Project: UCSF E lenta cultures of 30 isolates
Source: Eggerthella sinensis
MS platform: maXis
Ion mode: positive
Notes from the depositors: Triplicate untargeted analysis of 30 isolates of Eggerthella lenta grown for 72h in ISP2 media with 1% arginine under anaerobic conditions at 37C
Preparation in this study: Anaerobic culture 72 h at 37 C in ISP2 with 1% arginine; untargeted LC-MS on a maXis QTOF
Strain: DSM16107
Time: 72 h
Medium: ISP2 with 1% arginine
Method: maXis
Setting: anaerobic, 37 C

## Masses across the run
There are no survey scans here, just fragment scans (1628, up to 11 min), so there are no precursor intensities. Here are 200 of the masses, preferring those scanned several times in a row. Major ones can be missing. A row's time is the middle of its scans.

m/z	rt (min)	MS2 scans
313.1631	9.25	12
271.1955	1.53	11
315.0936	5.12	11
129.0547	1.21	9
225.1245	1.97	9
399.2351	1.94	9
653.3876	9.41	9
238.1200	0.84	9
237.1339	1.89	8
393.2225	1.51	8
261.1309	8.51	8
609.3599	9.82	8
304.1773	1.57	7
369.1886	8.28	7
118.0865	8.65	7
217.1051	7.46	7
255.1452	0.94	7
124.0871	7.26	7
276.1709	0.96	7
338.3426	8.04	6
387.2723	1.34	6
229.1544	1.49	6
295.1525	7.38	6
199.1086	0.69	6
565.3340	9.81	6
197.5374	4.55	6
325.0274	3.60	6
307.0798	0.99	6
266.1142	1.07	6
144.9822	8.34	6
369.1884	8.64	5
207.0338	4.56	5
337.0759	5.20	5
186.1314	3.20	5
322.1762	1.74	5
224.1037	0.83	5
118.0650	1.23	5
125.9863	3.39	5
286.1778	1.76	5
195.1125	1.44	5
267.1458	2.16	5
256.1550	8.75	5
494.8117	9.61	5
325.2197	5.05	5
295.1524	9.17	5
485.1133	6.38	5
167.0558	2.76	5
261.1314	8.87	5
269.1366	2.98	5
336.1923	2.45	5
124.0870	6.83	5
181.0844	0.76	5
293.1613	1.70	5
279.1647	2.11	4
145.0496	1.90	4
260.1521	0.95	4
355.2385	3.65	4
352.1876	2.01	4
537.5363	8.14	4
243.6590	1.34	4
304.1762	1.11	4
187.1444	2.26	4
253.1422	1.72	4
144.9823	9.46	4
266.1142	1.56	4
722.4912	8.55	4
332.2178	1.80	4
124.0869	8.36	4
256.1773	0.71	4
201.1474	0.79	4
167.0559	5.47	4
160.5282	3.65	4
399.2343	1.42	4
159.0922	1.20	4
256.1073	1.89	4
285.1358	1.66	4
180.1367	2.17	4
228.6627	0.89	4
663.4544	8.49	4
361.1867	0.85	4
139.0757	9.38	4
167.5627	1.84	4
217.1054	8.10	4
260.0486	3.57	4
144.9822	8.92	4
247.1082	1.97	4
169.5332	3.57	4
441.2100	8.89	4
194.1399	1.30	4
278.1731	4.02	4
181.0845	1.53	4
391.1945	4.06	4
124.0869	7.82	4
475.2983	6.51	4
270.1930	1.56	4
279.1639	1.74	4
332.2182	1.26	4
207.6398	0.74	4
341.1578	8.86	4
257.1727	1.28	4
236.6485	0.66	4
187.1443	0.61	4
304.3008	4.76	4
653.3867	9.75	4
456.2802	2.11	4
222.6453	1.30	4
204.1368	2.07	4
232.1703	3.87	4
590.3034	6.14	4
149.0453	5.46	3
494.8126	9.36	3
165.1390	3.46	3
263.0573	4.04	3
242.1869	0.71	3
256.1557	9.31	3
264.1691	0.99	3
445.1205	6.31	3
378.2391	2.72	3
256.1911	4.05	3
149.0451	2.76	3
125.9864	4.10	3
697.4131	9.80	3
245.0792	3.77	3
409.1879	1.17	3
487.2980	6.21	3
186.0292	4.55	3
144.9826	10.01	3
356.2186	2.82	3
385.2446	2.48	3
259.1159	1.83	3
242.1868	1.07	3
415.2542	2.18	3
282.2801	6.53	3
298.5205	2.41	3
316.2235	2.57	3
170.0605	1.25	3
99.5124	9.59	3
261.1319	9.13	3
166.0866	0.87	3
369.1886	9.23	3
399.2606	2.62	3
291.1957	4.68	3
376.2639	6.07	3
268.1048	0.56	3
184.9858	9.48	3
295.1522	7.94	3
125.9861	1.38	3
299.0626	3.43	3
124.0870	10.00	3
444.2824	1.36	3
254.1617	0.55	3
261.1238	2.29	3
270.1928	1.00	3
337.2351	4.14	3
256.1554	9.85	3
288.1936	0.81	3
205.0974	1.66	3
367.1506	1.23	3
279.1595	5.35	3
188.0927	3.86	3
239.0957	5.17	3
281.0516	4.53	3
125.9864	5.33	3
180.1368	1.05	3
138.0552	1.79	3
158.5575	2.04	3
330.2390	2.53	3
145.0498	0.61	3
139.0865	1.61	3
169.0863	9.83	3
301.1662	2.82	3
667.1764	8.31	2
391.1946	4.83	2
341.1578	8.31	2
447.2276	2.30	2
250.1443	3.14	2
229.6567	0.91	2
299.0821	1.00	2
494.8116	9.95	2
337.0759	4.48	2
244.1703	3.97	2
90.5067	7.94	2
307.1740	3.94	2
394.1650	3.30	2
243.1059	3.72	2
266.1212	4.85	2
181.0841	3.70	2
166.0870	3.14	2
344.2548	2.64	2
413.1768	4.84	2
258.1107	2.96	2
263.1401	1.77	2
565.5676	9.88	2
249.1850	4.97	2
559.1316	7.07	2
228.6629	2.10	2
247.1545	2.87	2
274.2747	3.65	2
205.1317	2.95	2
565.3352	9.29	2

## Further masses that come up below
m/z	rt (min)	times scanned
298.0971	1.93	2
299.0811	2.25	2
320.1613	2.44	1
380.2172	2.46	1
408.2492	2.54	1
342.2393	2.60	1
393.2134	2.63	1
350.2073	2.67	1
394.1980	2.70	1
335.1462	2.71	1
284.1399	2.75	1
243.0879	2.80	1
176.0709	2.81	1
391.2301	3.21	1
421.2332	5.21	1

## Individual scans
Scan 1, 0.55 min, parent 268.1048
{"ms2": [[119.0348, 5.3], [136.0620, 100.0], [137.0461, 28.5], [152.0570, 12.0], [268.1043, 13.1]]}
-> Likely Adenosine, Nc1ncnc2c1ncn2C1OC(CO)C(O)C1O (C10H13N5O4, [M+H]+). Confidence 0.78. Likely class: Purine nucleosides.
Candidates for C10H13N5O4 [M+H]+, with the chance of each:
Adenosine, Nc1ncnc2c1ncn2C1OC(CO)C(O)C1O, p=78%
none of these, p=22%
Assigned peaks:
136.0620 C5H6N5+ protonated adenine
137.0461 C5H5N4O+
152.0570 C5H6N5O+
268.1043 C10H14N5O4+ (precursor)

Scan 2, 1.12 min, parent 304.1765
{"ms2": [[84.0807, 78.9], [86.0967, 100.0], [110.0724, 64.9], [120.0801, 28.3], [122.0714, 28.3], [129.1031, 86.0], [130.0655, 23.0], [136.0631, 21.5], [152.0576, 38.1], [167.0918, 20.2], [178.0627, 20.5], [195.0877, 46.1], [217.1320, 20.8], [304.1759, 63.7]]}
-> Tentatively N=C(N)NCCCC1NC(=O)C(Cc2ccccc2)NC1=O or a related isomer (C15H21N5O2, [M+H]+). A better scan would help confirm this. Confidence 0.59.
Assigned peaks:
84.0807 C5H10N+
86.0967 C5H12N+
120.0801 C8H10N+
122.0714 C6H8N3+
129.1031 C6H13N2O+
130.0655 C9H8N+
152.0576 C5H6N5O+
195.0877 C8H11N4O2+
217.1320 C11H15N5+•
304.1759 C15H22N5O2+ (precursor)

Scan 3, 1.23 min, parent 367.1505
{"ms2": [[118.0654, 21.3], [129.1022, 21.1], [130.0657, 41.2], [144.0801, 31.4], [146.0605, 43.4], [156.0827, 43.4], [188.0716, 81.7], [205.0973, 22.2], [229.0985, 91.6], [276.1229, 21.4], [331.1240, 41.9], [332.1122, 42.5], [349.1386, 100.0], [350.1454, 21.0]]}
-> Likely 1-beta-D-Glucopyranosyl-L-tryptophan, NC(Cc1cn(C2OC(CO)C(O)C(O)C2O)c2ccccc12)C(=O)O or a close isomer (C17H22N2O7, [M+H]+). Confidence 0.81.
Assigned peaks:
118.0654 C8H8N+
129.1022 C6H13N2O+
130.0657 C9H8N+
144.0801 C10H10N+
146.0605 C9H8NO+
188.0716 C11H10NO2+
205.0973 C11H13N2O2+
229.0985 C13H13N2O2+
276.1229 C15H18NO4+ loss of C2H5NO3
332.1122 C17H18NO6+ loss of H2O + NH3
349.1386 C17H21N2O6+ loss of H2O

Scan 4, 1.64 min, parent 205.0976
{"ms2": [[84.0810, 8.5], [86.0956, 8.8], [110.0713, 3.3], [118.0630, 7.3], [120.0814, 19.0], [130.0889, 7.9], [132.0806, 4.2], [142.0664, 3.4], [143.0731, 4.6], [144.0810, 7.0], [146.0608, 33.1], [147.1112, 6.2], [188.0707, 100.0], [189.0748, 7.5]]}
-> Tentative: Tryptophan (C11H12N2O2, [M+H]+), NC(Cc1c[nH]c2ccccc12)C(=O)O, or a close isomer. Ambiguous: O=C(O)CNCc1c[nH]c2ccccc12 fits too.
Assigned peaks:
132.0806 C9H10N+ loss of C2H3NO2
142.0664 C10H8N+ loss of CH5NO2
144.0810 C10H10N+ loss of CH3NO2
146.0608 C9H8NO+ loss of C2H5NO
188.0707 C11H10NO2+ loss of NH3

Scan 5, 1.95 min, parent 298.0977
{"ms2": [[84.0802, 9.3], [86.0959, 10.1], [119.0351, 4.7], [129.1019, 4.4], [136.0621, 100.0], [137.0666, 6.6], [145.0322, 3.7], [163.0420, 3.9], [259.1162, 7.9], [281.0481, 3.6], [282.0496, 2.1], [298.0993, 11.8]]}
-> Likely 5'-methylthioadenosine, CSCC1OC(n2cnc3c(N)ncnc32)C(O)C1O (C11H15N5O3S, [M+H]+). Confidence 0.77.
Candidates for C11H15N5O3S [M+H]+, with the chance of each:
5'-methylthioadenosine, CSCC1OC(n2cnc3c(N)ncnc32)C(O)C1O, p=77%
CC1(n2cnc3c(N)ncnc32)OC(CO)C(O)C1S, p=4%
CSC1C(O)C(CO)OC1n1cnc2c(N)ncnc21, p=3%
none of these, p=16%
Assigned peaks:
84.0802 C5H10N+
86.0959 C5H12N+
119.0351 C5H3N4+
129.1019 C6H13N2O+
136.0621 C5H6N5+ protonated adenine
298.0993 C11H16N5O3S+ (precursor)

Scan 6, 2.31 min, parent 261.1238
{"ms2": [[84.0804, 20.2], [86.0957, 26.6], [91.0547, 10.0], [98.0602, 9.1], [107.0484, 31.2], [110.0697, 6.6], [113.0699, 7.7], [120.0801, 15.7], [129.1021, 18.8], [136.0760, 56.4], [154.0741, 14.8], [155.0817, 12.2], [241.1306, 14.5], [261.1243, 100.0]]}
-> Tentatively cyclo(tyrosyl-prolyl), O=C1NC(Cc2ccc(O)cc2)C(=O)N2CCCC12 or a related isomer (C14H16N2O3, [M+H]+). Confidence 0.67.
Assigned peaks:
84.0804 C5H10N+
86.0957 C5H12N+
91.0547 C7H7+
98.0602 C5H8NO+
107.0484 C7H7O+
120.0801 C8H10N+
129.1021 C6H13N2O+
136.0760 C8H10NO+
154.0741 C7H10N2O2+•
155.0817 C7H11N2O2+
261.1243 C14H17N2O3+ (precursor)

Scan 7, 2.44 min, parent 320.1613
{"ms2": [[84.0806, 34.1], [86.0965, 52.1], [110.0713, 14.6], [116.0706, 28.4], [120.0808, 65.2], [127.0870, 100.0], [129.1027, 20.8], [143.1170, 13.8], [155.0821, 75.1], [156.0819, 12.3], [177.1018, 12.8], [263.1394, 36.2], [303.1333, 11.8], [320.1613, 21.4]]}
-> Tentatively Gly-Phe-Pro, NCC(=O)NC(Cc1ccccc1)C(=O)N1CCCC1C(=O)O or a related isomer (C16H21N3O4, [M+H]+). Confidence 0.50.
Candidates for C16H21N3O4 [M+H]+, with the chance of each:
Gly-Phe-Pro, NCC(=O)NC(Cc1ccccc1)C(=O)N1CCCC1C(=O)O, p=10%
Gly-Pro-Phe, NCC(=O)N1CCCC1C(=O)NC(Cc1ccccc1)C(=O)O, p=10%
none of these, p=80%
Assigned peaks:
84.0806 C5H10N+
86.0965 C5H12N+
110.0713 C5H8N3+
116.0706 C5H10NO2+
120.0808 C8H10N+
127.0870 C6H11N2O+
129.1027 C6H13N2O+
155.0821 C7H11N2O2+
156.0819 C11H10N+
177.1018 C10H13N2O+
263.1394 C14H19N2O3+ loss of C2H3NO
303.1333 C16H19N2O4+ loss of NH3
320.1613 C16H22N3O4+ (precursor)

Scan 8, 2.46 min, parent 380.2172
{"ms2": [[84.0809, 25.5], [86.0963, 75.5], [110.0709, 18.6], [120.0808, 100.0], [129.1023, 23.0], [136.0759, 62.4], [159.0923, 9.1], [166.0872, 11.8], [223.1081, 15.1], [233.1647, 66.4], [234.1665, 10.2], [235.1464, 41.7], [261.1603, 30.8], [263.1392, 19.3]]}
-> Tentatively Leu-Phe-Thr, CC(C)CC(N)C(=O)NC(Cc1ccccc1)C(=O)NC(C(=O)O)C(C)O or a related isomer (C19H29N3O5, [M+H]+). Confidence 0.52.
Candidates for C19H29N3O5 [M+H]+, with the chance of each:
Leu-Phe-Thr, CC(C)CC(N)C(=O)NC(Cc1ccccc1)C(=O)NC(C(=O)O)C(C)O, p=10%
none of these, p=90%
Assigned peaks:
84.0809 C5H10N+
86.0963 C5H12N+
110.0709 C5H8N3+
120.0808 C8H10N+
129.1023 C6H13N2O+
136.0759 C8H10NO+
159.0923 C10H11N2+
166.0872 C9H12NO2+
223.1081 C11H15N2O3+
233.1647 C14H21N2O+
261.1603 C15H21N2O2+
263.1392 C14H19N2O3+

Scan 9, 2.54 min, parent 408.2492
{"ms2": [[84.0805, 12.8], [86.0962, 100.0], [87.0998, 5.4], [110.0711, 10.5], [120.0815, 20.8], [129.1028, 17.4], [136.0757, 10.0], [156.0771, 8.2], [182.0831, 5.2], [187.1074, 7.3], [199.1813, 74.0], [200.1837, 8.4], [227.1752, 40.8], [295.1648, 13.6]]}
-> Likely Leu-Leu-Tyr, CC(C)CC(N)C(=O)NC(CC(C)C)C(=O)NC(Cc1ccc(O)cc1)C(=O)O or a close isomer (C21H33N3O5, [M+H]+). Confidence 0.88.
Candidates for C21H33N3O5 [M+H]+, with the chance of each:
Leu-Leu-Tyr, CC(C)CC(N)C(=O)NC(CC(C)C)C(=O)NC(Cc1ccc(O)cc1)C(=O)O, p=7%
Leu-Ile-Tyr, CCC(C)C(NC(=O)C(N)CC(C)C)C(=O)NC(Cc1ccc(O)cc1)C(=O)O, p=5%
Ile-Leu-Tyr, CCC(C)C(N)C(=O)NC(CC(C)C)C(=O)NC(Cc1ccc(O)cc1)C(=O)O, p=3%
none of these, p=85%
Assigned peaks:
84.0805 C5H10N+
86.0962 C5H12N+
110.0711 C5H8N3+
120.0815 C8H10N+
129.1028 C6H13N2O+
136.0757 C8H10NO+
156.0771 C6H10N3O2+
187.1074 C8H15N2O3+
199.1813 C11H23N2O+
227.1752 C12H23N2O2+
295.1648 C15H23N2O4+

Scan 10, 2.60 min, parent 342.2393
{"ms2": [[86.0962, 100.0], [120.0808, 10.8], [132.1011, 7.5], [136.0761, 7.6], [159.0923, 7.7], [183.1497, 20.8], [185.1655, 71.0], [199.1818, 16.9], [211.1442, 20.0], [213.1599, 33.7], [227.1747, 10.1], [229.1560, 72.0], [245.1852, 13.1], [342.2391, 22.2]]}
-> Tentatively diprotin A, CCC(C)C(N)C(=O)N1CCCC1C(=O)NC(C(=O)O)C(C)CC or a related isomer (C17H31N3O4, [M+H]+). Confidence 0.60.
Candidates for C17H31N3O4 [M+H]+, with the chance of each:
diprotin A, CCC(C)C(N)C(=O)N1CCCC1C(=O)NC(C(=O)O)C(C)CC, p=15%
none of these, p=85%
Assigned peaks:
86.0962 C5H12N+
120.0808 C8H10N+
136.0761 C8H10NO+
159.0923 C10H11N2+
183.1497 C10H19N2O+
185.1655 C10H21N2O+
199.1818 C11H23N2O+
211.1442 C11H19N2O2+
213.1599 C11H21N2O2+
227.1747 C12H23N2O2+
229.1560 C11H21N2O3+
245.1852 C12H25N2O3+ loss of C5H7NO
342.2391 C17H32N3O4+ (precursor)

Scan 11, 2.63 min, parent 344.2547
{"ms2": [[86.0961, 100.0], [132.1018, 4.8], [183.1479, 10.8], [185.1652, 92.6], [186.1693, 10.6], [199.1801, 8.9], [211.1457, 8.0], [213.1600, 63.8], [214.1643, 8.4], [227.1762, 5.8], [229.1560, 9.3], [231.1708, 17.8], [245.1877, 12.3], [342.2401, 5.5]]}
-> Tentatively Ile-Val-Leu, CCC(C)C(N)C(=O)NC(C(=O)NC(CC(C)C)C(=O)O)C(C)C or a related isomer (C17H33N3O4, [M+H]+). Confidence 0.51.
Assigned peaks:
86.0961 C5H12N+
132.1018 C6H14NO2+
185.1652 C10H21N2O+
199.1801 C11H23N2O+
211.1457 C11H19N2O2+
213.1600 C11H21N2O2+
227.1762 C12H23N2O2+
229.1560 C11H21N2O3+
231.1708 C11H23N2O3+
245.1877 C12H25N2O3+ loss of C5H9NO

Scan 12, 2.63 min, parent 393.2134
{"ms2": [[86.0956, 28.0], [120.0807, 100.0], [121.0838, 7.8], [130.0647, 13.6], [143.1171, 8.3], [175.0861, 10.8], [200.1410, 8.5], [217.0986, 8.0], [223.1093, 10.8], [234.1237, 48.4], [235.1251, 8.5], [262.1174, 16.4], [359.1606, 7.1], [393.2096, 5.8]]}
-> Tentatively Asn-Phe-Leu, CC(C)CC(NC(=O)C(Cc1ccccc1)NC(=O)C(N)CC(N)=O)C(=O)O or a related isomer (C19H28N4O5, [M+H]+). Confidence 0.52.
Candidates for C19H28N4O5 [M+H]+, with the chance of each:
Asn-Phe-Leu, CC(C)CC(NC(=O)C(Cc1ccccc1)NC(=O)C(N)CC(N)=O)C(=O)O, p=32%
Asn-Phe-Ile, CCC(C)C(NC(=O)C(Cc1ccccc1)NC(=O)C(N)CC(N)=O)C(=O)O, p=9%
none of these, p=59%
Assigned peaks:
86.0956 C5H12N+
120.0807 C8H10N+
130.0647 C9H8N+
175.0861 C10H11N2O+
217.0986 C12H13N2O2+
223.1093 C11H15N2O3+
234.1237 C12H16N3O2+
262.1174 C13H16N3O3+
393.2096 C19H29N4O5+ (precursor)

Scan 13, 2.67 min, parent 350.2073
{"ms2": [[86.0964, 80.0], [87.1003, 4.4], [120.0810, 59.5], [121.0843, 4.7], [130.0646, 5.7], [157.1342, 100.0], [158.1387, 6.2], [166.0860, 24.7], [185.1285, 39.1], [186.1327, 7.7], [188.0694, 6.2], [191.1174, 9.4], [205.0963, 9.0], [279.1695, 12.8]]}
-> Tentatively Ala-Leu-Phe, CC(C)CC(NC(=O)C(C)N)C(=O)NC(Cc1ccccc1)C(=O)O or a related isomer (C18H27N3O4, [M+H]+). Confidence 0.53. Likely class: Polypeptides.
Candidates for C18H27N3O4 [M+H]+, with the chance of each:
Ala-Leu-Phe, CC(C)CC(NC(=O)C(C)N)C(=O)NC(Cc1ccccc1)C(=O)O, p=40%
Ala-Ile-Phe, CCC(C)C(NC(=O)C(C)N)C(=O)NC(Cc1ccccc1)C(=O)O, p=4%
Ala-Phe-Leu, CC(C)CC(NC(=O)C(Cc1ccccc1)NC(=O)C(C)N)C(=O)O, p=3%
none of these, p=53%
Assigned peaks:
86.0964 C5H12N+
120.0810 C8H10N+
130.0646 C9H8N+
157.1342 C8H17N2O+
166.0860 C9H12NO2+
185.1285 C9H17N2O2+
191.1174 C11H15N2O+
205.0963 C11H13N2O2+
279.1695 C15H23N2O3+ loss of C3H5NO

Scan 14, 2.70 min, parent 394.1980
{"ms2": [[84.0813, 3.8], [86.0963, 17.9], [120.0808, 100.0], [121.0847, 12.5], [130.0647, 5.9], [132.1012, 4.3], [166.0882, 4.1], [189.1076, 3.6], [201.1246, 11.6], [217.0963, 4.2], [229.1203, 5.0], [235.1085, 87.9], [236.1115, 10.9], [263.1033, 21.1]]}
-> Tentatively Leu-Phe-Asp, CC(C)CC(N)C(=O)NC(Cc1ccccc1)C(=O)NC(CC(=O)O)C(=O)O or a related isomer (C19H27N3O6, [M+H]+). Confidence 0.51.
Assigned peaks:
86.0963 C5H12N+
120.0808 C8H10N+
130.0647 C9H8N+
132.1012 C6H14NO2+
201.1246 C9H17N2O3+
217.0963 C12H13N2O2+
235.1085 C12H15N2O3+
263.1033 C13H15N2O4+

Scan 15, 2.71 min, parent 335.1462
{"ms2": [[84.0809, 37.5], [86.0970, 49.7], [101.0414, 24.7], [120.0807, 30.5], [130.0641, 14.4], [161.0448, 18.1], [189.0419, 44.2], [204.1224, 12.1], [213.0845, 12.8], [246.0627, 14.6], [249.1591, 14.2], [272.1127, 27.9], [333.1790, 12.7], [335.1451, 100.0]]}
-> [M+H]+ of C14H26N2O3S2; best candidate, uncertain: Lipoyllysine, NC(CCCCNC(=O)CCCCC1CCSS1)C(=O)O. Confidence 0.68.
Candidates for C14H26N2O3S2 [M+H]+, with the chance of each:
Lipoyllysine, NC(CCCCNC(=O)CCCCC1CCSS1)C(=O)O, p=68%
6-amino-2-[5-(dithiolan-3-yl)pentanoylamino]hexanoic acid, NCCCCC(NC(=O)CCCCC1CCSS1)C(=O)O, p=4%
none of these, p=28%
Assigned peaks:
84.0809 C5H10N+
86.0970 C5H12N+
101.0414 C5H9S+
120.0807 C8H10N+
161.0448 C7H13S2+
246.0627 C10H16NO2S2+ loss of C4H11NO
249.1591 C14H21N2O2+
272.1127 C13H22NOS2+ loss of CH5NO2
335.1451 C14H27N2O3S2+ (precursor)

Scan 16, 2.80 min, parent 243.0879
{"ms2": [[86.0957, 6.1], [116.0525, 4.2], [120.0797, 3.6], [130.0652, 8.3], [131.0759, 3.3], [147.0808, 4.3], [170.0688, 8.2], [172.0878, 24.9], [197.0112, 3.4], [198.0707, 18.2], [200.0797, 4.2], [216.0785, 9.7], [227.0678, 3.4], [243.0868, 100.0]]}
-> [M+H]+ of C12H10N4O2; best candidate, uncertain: lumichrome, Cc1cc2nc3[nH]c(=O)[nH]c(=O)c3nc2cc1C.

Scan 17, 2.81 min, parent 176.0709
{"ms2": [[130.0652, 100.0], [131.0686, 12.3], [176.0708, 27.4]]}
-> Likely Indole-3-acetic acid, O=C(O)Cc1c[nH]c2ccccc12 (C10H9NO2, [M+H]+). Confidence 0.71.
Candidates for C10H9NO2 [M+H]+, with the chance of each:
Indole-3-acetic acid, O=C(O)Cc1c[nH]c2ccccc12, p=71%
none of these, p=29%
Assigned peaks:
130.0652 C9H8N+ indolylmethyl (quinolinium)
176.0708 C10H10NO2+ (precursor)

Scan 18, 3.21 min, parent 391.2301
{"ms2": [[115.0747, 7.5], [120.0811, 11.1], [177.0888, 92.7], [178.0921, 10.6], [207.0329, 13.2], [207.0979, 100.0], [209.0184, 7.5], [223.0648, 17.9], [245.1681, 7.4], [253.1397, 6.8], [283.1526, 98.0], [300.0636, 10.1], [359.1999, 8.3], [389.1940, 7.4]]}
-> Formula C15H30N6O6, ion [M+H]+. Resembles Hexa(methoxymethyl)melamine (COCN(COC)c1nc(N(COC)COC)nc(N(COC)COC)n1) but not peak for peak; possibly an isomer.
Assigned peaks:
177.0888 C7H9N6+
207.0979 C7H15N2O5+
253.1397 C9H21N2O6+
283.1526 C13H21N3O4+•

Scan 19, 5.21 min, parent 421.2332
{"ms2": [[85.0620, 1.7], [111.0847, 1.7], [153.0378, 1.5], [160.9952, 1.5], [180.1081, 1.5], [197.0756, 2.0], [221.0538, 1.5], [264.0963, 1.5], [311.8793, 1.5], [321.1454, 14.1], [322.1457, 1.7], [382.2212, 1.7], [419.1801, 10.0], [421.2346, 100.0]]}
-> [M+Na]+ of C18H39O7P; best candidate, uncertain: Tri(butoxyethyl)phosphate, CCCCOCCOP(=O)(OCCOCCCC)OCCOCCCC.

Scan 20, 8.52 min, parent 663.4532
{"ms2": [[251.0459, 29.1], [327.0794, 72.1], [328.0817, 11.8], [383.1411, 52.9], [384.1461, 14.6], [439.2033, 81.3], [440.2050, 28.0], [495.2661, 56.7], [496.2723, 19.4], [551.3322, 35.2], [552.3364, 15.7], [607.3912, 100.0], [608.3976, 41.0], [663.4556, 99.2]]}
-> Formula C42H63O4P, ion [M+H]+. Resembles Tris(2,4-di-tert-butylphenyl)phosphate (c1(OP(=O)(Oc2ccc(C(C)(C)C)cc2C(C)(C)C)Oc2ccc(C(C)(C)C)cc2C(C)(C)C)ccc(C(C)(C)C)cc1C(C)(C)C) but not peak for peak; possibly an isomer.
Assigned peaks:
383.1411 C22H24O4P+
439.2033 C26H32O4P+
495.2661 C30H40O4P+
551.3322 C34H48O4P+
607.3912 C38H56O4P+ loss of C4H8
663.4556 C42H64O4P+ (precursor)

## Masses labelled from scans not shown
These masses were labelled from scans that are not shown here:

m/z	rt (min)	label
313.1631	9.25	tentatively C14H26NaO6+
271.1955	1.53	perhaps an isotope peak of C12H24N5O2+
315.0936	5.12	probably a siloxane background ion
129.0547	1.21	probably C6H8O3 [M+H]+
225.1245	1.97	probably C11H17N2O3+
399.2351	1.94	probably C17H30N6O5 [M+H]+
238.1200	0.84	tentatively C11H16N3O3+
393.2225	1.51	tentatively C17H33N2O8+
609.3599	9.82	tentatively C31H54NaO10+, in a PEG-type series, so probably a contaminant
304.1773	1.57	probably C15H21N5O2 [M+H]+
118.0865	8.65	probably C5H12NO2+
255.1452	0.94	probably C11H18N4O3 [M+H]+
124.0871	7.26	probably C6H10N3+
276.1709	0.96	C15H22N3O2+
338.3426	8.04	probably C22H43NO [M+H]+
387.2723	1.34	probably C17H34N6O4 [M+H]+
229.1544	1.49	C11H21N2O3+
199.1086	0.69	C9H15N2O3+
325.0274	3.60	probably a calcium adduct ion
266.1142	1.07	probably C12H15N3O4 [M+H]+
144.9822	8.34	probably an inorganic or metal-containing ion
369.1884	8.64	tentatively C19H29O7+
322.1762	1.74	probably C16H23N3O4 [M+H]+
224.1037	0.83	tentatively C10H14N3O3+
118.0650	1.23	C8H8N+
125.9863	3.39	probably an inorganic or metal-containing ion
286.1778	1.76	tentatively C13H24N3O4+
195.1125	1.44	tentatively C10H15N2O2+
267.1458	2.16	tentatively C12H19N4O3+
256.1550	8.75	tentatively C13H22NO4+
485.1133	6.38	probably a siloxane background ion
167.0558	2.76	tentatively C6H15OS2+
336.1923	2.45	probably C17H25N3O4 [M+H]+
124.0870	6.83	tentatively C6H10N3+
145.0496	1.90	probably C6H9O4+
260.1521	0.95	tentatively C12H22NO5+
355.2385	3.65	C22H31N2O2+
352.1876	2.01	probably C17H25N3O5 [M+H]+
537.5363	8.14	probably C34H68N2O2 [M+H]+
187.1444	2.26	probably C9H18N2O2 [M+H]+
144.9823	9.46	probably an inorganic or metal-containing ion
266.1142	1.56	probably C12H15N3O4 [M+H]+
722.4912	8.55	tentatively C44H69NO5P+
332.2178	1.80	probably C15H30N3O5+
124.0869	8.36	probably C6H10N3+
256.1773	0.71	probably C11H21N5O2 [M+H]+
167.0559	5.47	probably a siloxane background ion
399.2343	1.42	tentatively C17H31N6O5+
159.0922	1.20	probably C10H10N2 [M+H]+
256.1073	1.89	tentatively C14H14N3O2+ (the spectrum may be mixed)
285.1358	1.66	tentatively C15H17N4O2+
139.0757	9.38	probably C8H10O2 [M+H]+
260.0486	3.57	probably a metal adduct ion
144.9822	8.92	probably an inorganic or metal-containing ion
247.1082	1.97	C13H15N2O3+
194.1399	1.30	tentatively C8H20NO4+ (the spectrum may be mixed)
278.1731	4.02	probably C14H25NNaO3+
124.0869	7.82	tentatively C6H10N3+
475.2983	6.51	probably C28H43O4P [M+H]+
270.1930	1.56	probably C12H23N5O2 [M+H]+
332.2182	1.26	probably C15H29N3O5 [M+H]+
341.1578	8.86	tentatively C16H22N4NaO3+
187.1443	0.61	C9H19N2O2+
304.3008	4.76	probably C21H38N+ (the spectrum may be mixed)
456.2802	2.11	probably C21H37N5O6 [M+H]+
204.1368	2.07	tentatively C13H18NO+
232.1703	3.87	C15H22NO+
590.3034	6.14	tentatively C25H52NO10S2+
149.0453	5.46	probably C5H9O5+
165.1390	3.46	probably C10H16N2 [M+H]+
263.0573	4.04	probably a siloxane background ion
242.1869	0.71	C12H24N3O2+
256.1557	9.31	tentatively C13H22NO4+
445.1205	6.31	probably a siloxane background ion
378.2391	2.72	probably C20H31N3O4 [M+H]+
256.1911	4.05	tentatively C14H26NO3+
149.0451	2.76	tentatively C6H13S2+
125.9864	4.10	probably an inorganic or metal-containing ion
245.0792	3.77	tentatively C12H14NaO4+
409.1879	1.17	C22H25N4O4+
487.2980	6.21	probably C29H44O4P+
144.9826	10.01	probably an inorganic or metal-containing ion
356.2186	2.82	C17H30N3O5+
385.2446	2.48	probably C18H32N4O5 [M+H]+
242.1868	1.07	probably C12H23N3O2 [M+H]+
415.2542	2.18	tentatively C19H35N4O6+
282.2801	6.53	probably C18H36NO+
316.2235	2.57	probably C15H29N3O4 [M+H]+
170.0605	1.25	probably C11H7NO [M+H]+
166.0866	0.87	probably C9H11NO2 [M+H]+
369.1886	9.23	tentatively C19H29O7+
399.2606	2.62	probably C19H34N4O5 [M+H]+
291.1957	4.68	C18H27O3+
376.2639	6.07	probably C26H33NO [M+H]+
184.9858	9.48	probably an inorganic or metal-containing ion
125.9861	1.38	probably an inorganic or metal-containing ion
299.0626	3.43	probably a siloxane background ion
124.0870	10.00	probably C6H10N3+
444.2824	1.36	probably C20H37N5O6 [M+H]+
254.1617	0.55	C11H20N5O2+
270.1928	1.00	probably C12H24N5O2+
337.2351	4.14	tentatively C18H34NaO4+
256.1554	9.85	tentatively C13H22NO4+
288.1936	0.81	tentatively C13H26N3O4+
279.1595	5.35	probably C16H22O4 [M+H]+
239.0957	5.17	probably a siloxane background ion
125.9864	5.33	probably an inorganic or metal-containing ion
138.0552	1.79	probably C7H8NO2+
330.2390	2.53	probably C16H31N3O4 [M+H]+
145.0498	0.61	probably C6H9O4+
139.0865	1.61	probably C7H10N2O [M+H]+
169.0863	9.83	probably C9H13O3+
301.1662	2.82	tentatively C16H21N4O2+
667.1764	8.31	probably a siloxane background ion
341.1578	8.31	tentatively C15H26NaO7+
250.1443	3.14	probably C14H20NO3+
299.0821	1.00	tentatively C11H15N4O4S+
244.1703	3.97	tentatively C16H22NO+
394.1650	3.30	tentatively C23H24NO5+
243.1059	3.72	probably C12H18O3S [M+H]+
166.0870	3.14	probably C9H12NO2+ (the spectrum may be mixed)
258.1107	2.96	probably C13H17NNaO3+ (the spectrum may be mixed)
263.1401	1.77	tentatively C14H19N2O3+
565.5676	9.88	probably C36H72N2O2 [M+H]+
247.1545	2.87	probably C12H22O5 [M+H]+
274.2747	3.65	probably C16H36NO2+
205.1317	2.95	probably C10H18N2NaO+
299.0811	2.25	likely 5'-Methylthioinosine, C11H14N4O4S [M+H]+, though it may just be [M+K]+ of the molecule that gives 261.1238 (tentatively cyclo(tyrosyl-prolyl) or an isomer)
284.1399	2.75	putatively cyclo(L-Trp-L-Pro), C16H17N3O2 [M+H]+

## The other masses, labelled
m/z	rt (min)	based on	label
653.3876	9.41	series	probably an ethoxylated polymer, in a series 44.026 Da apart in neutral mass
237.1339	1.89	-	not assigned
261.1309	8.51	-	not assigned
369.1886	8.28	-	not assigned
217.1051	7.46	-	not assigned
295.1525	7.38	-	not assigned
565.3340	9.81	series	probably an ethoxylated polymer, in a series 44.026 Da apart in neutral mass
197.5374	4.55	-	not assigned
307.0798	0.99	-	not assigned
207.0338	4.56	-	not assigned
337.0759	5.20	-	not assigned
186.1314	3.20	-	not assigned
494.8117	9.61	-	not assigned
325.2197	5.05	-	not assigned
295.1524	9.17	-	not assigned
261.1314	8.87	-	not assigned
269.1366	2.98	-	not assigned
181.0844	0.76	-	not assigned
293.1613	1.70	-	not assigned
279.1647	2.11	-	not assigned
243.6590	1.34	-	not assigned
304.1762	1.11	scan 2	tentatively N=C(N)NCCCC1NC(=O)C(Cc2ccccc2)NC1=O or an isomer, C15H21N5O2 [M+H]+
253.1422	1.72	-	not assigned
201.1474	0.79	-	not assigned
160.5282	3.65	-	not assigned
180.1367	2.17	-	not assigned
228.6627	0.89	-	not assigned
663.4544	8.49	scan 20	tentatively Tris(2,4-di-tert-butylphenyl)phosphate or an isomer, C42H63O4P [M+H]+, usually a lab contaminant
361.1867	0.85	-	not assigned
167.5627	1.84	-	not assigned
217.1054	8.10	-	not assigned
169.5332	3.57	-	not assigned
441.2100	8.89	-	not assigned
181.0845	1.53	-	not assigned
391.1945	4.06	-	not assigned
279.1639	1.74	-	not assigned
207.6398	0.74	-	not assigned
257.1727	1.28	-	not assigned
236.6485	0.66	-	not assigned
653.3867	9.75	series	probably an ethoxylated polymer, in a series 44.026 Da apart in neutral mass
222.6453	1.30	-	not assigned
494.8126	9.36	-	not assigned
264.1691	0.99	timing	probably [M+Na]+ of the molecule that gives 242.1868 (C12H23N3O2)
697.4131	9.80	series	probably an ethoxylated polymer, in a series 44.026 Da apart in neutral mass
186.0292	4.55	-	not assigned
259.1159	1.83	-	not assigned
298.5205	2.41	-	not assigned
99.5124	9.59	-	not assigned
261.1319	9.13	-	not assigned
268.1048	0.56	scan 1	likely Adenosine, C10H13N5O4 [M+H]+
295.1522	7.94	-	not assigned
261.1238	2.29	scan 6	tentatively cyclo(tyrosyl-prolyl) or an isomer, C14H16N2O3 [M+H]+
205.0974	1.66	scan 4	tentatively Tryptophan or an isomer, C11H12N2O2 [M+H]+
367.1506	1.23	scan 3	likely 1-beta-D-Glucopyranosyl-L-tryptophan or an isomer, C17H22N2O7 [M+H]+
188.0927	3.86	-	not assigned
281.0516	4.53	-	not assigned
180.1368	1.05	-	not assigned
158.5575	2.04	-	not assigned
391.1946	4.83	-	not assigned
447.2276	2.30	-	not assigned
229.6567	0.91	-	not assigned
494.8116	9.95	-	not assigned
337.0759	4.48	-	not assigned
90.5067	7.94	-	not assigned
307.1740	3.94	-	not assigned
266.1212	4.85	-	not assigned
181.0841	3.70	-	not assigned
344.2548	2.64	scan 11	tentatively Ile-Val-Leu or an isomer, C17H33N3O4 [M+H]+
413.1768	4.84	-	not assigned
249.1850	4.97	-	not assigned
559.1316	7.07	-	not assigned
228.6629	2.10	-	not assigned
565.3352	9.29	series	probably an ethoxylated polymer, in a series 44.026 Da apart in neutral mass
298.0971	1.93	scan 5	likely 5'-methylthioadenosine, C11H15N5O3S [M+H]+
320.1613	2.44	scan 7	tentatively Gly-Phe-Pro or an isomer, C16H21N3O4 [M+H]+
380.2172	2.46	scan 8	tentatively Leu-Phe-Thr or an isomer, C19H29N3O5 [M+H]+
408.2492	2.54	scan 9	likely Leu-Leu-Tyr or an isomer, C21H33N3O5 [M+H]+
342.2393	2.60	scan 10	tentatively diprotin A or an isomer, C17H31N3O4 [M+H]+
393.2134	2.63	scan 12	tentatively Asn-Phe-Leu or an isomer, C19H28N4O5 [M+H]+
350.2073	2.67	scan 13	tentatively Ala-Leu-Phe or an isomer, C18H27N3O4 [M+H]+
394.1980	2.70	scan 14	tentatively Leu-Phe-Asp or an isomer, C19H27N3O6 [M+H]+
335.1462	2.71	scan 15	tentatively Lipoyllysine, C14H26N2O3S2 [M+H]+
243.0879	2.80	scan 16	tentatively lumichrome, C12H10N4O2 [M+H]+
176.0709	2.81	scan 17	likely Indole-3-acetic acid, C10H9NO2 [M+H]+
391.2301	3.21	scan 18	tentatively Hexa(methoxymethyl)melamine or an isomer, C15H30N6O6 [M+H]+, usually a lab contaminant
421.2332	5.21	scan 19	tentatively Tri(butoxyethyl)phosphate, C18H39O7P [M+Na]+, usually a lab contaminant

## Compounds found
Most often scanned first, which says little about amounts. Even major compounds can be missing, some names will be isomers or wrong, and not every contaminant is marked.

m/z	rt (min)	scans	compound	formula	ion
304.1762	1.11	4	tentatively N=C(N)NCCCC1NC(=O)C(Cc2ccccc2)NC1=O or an isomer	C15H21N5O2	[M+H]+
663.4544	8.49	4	tentatively Tris(2,4-di-tert-butylphenyl)phosphate or an isomer, usually a lab contaminant	C42H63O4P	[M+H]+
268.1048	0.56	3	likely Adenosine	C10H13N5O4	[M+H]+
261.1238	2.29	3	tentatively cyclo(tyrosyl-prolyl) or an isomer	C14H16N2O3	[M+H]+
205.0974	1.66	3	tentatively Tryptophan or an isomer	C11H12N2O2	[M+H]+
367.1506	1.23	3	likely 1-beta-D-Glucopyranosyl-L-tryptophan or an isomer	C17H22N2O7	[M+H]+
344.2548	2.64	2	tentatively Ile-Val-Leu or an isomer	C17H33N3O4	[M+H]+
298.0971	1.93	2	likely 5'-methylthioadenosine	C11H15N5O3S	[M+H]+
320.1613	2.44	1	tentatively Gly-Phe-Pro or an isomer	C16H21N3O4	[M+H]+
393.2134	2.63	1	tentatively Asn-Phe-Leu or an isomer	C19H28N4O5	[M+H]+
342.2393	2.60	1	tentatively diprotin A or an isomer	C17H31N3O4	[M+H]+
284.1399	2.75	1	putatively cyclo(L-Trp-L-Pro)	C16H17N3O2	[M+H]+
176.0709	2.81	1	likely Indole-3-acetic acid	C10H9NO2	[M+H]+
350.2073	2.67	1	tentatively Ala-Leu-Phe or an isomer	C18H27N3O4	[M+H]+
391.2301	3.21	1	tentatively Hexa(methoxymethyl)melamine or an isomer, usually a lab contaminant	C15H30N6O6	[M+H]+
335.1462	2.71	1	tentatively Lipoyllysine	C14H26N2O3S2	[M+H]+
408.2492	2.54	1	likely Leu-Leu-Tyr or an isomer	C21H33N3O5	[M+H]+
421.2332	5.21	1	tentatively Tri(butoxyethyl)phosphate, usually a lab contaminant	C18H39O7P	[M+Na]+
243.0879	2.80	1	tentatively lumichrome	C12H10N4O2	[M+H]+
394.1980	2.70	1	tentatively Leu-Phe-Asp or an isomer	C19H27N3O6	[M+H]+
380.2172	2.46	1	tentatively Leu-Phe-Thr or an isomer	C19H29N3O5	[M+H]+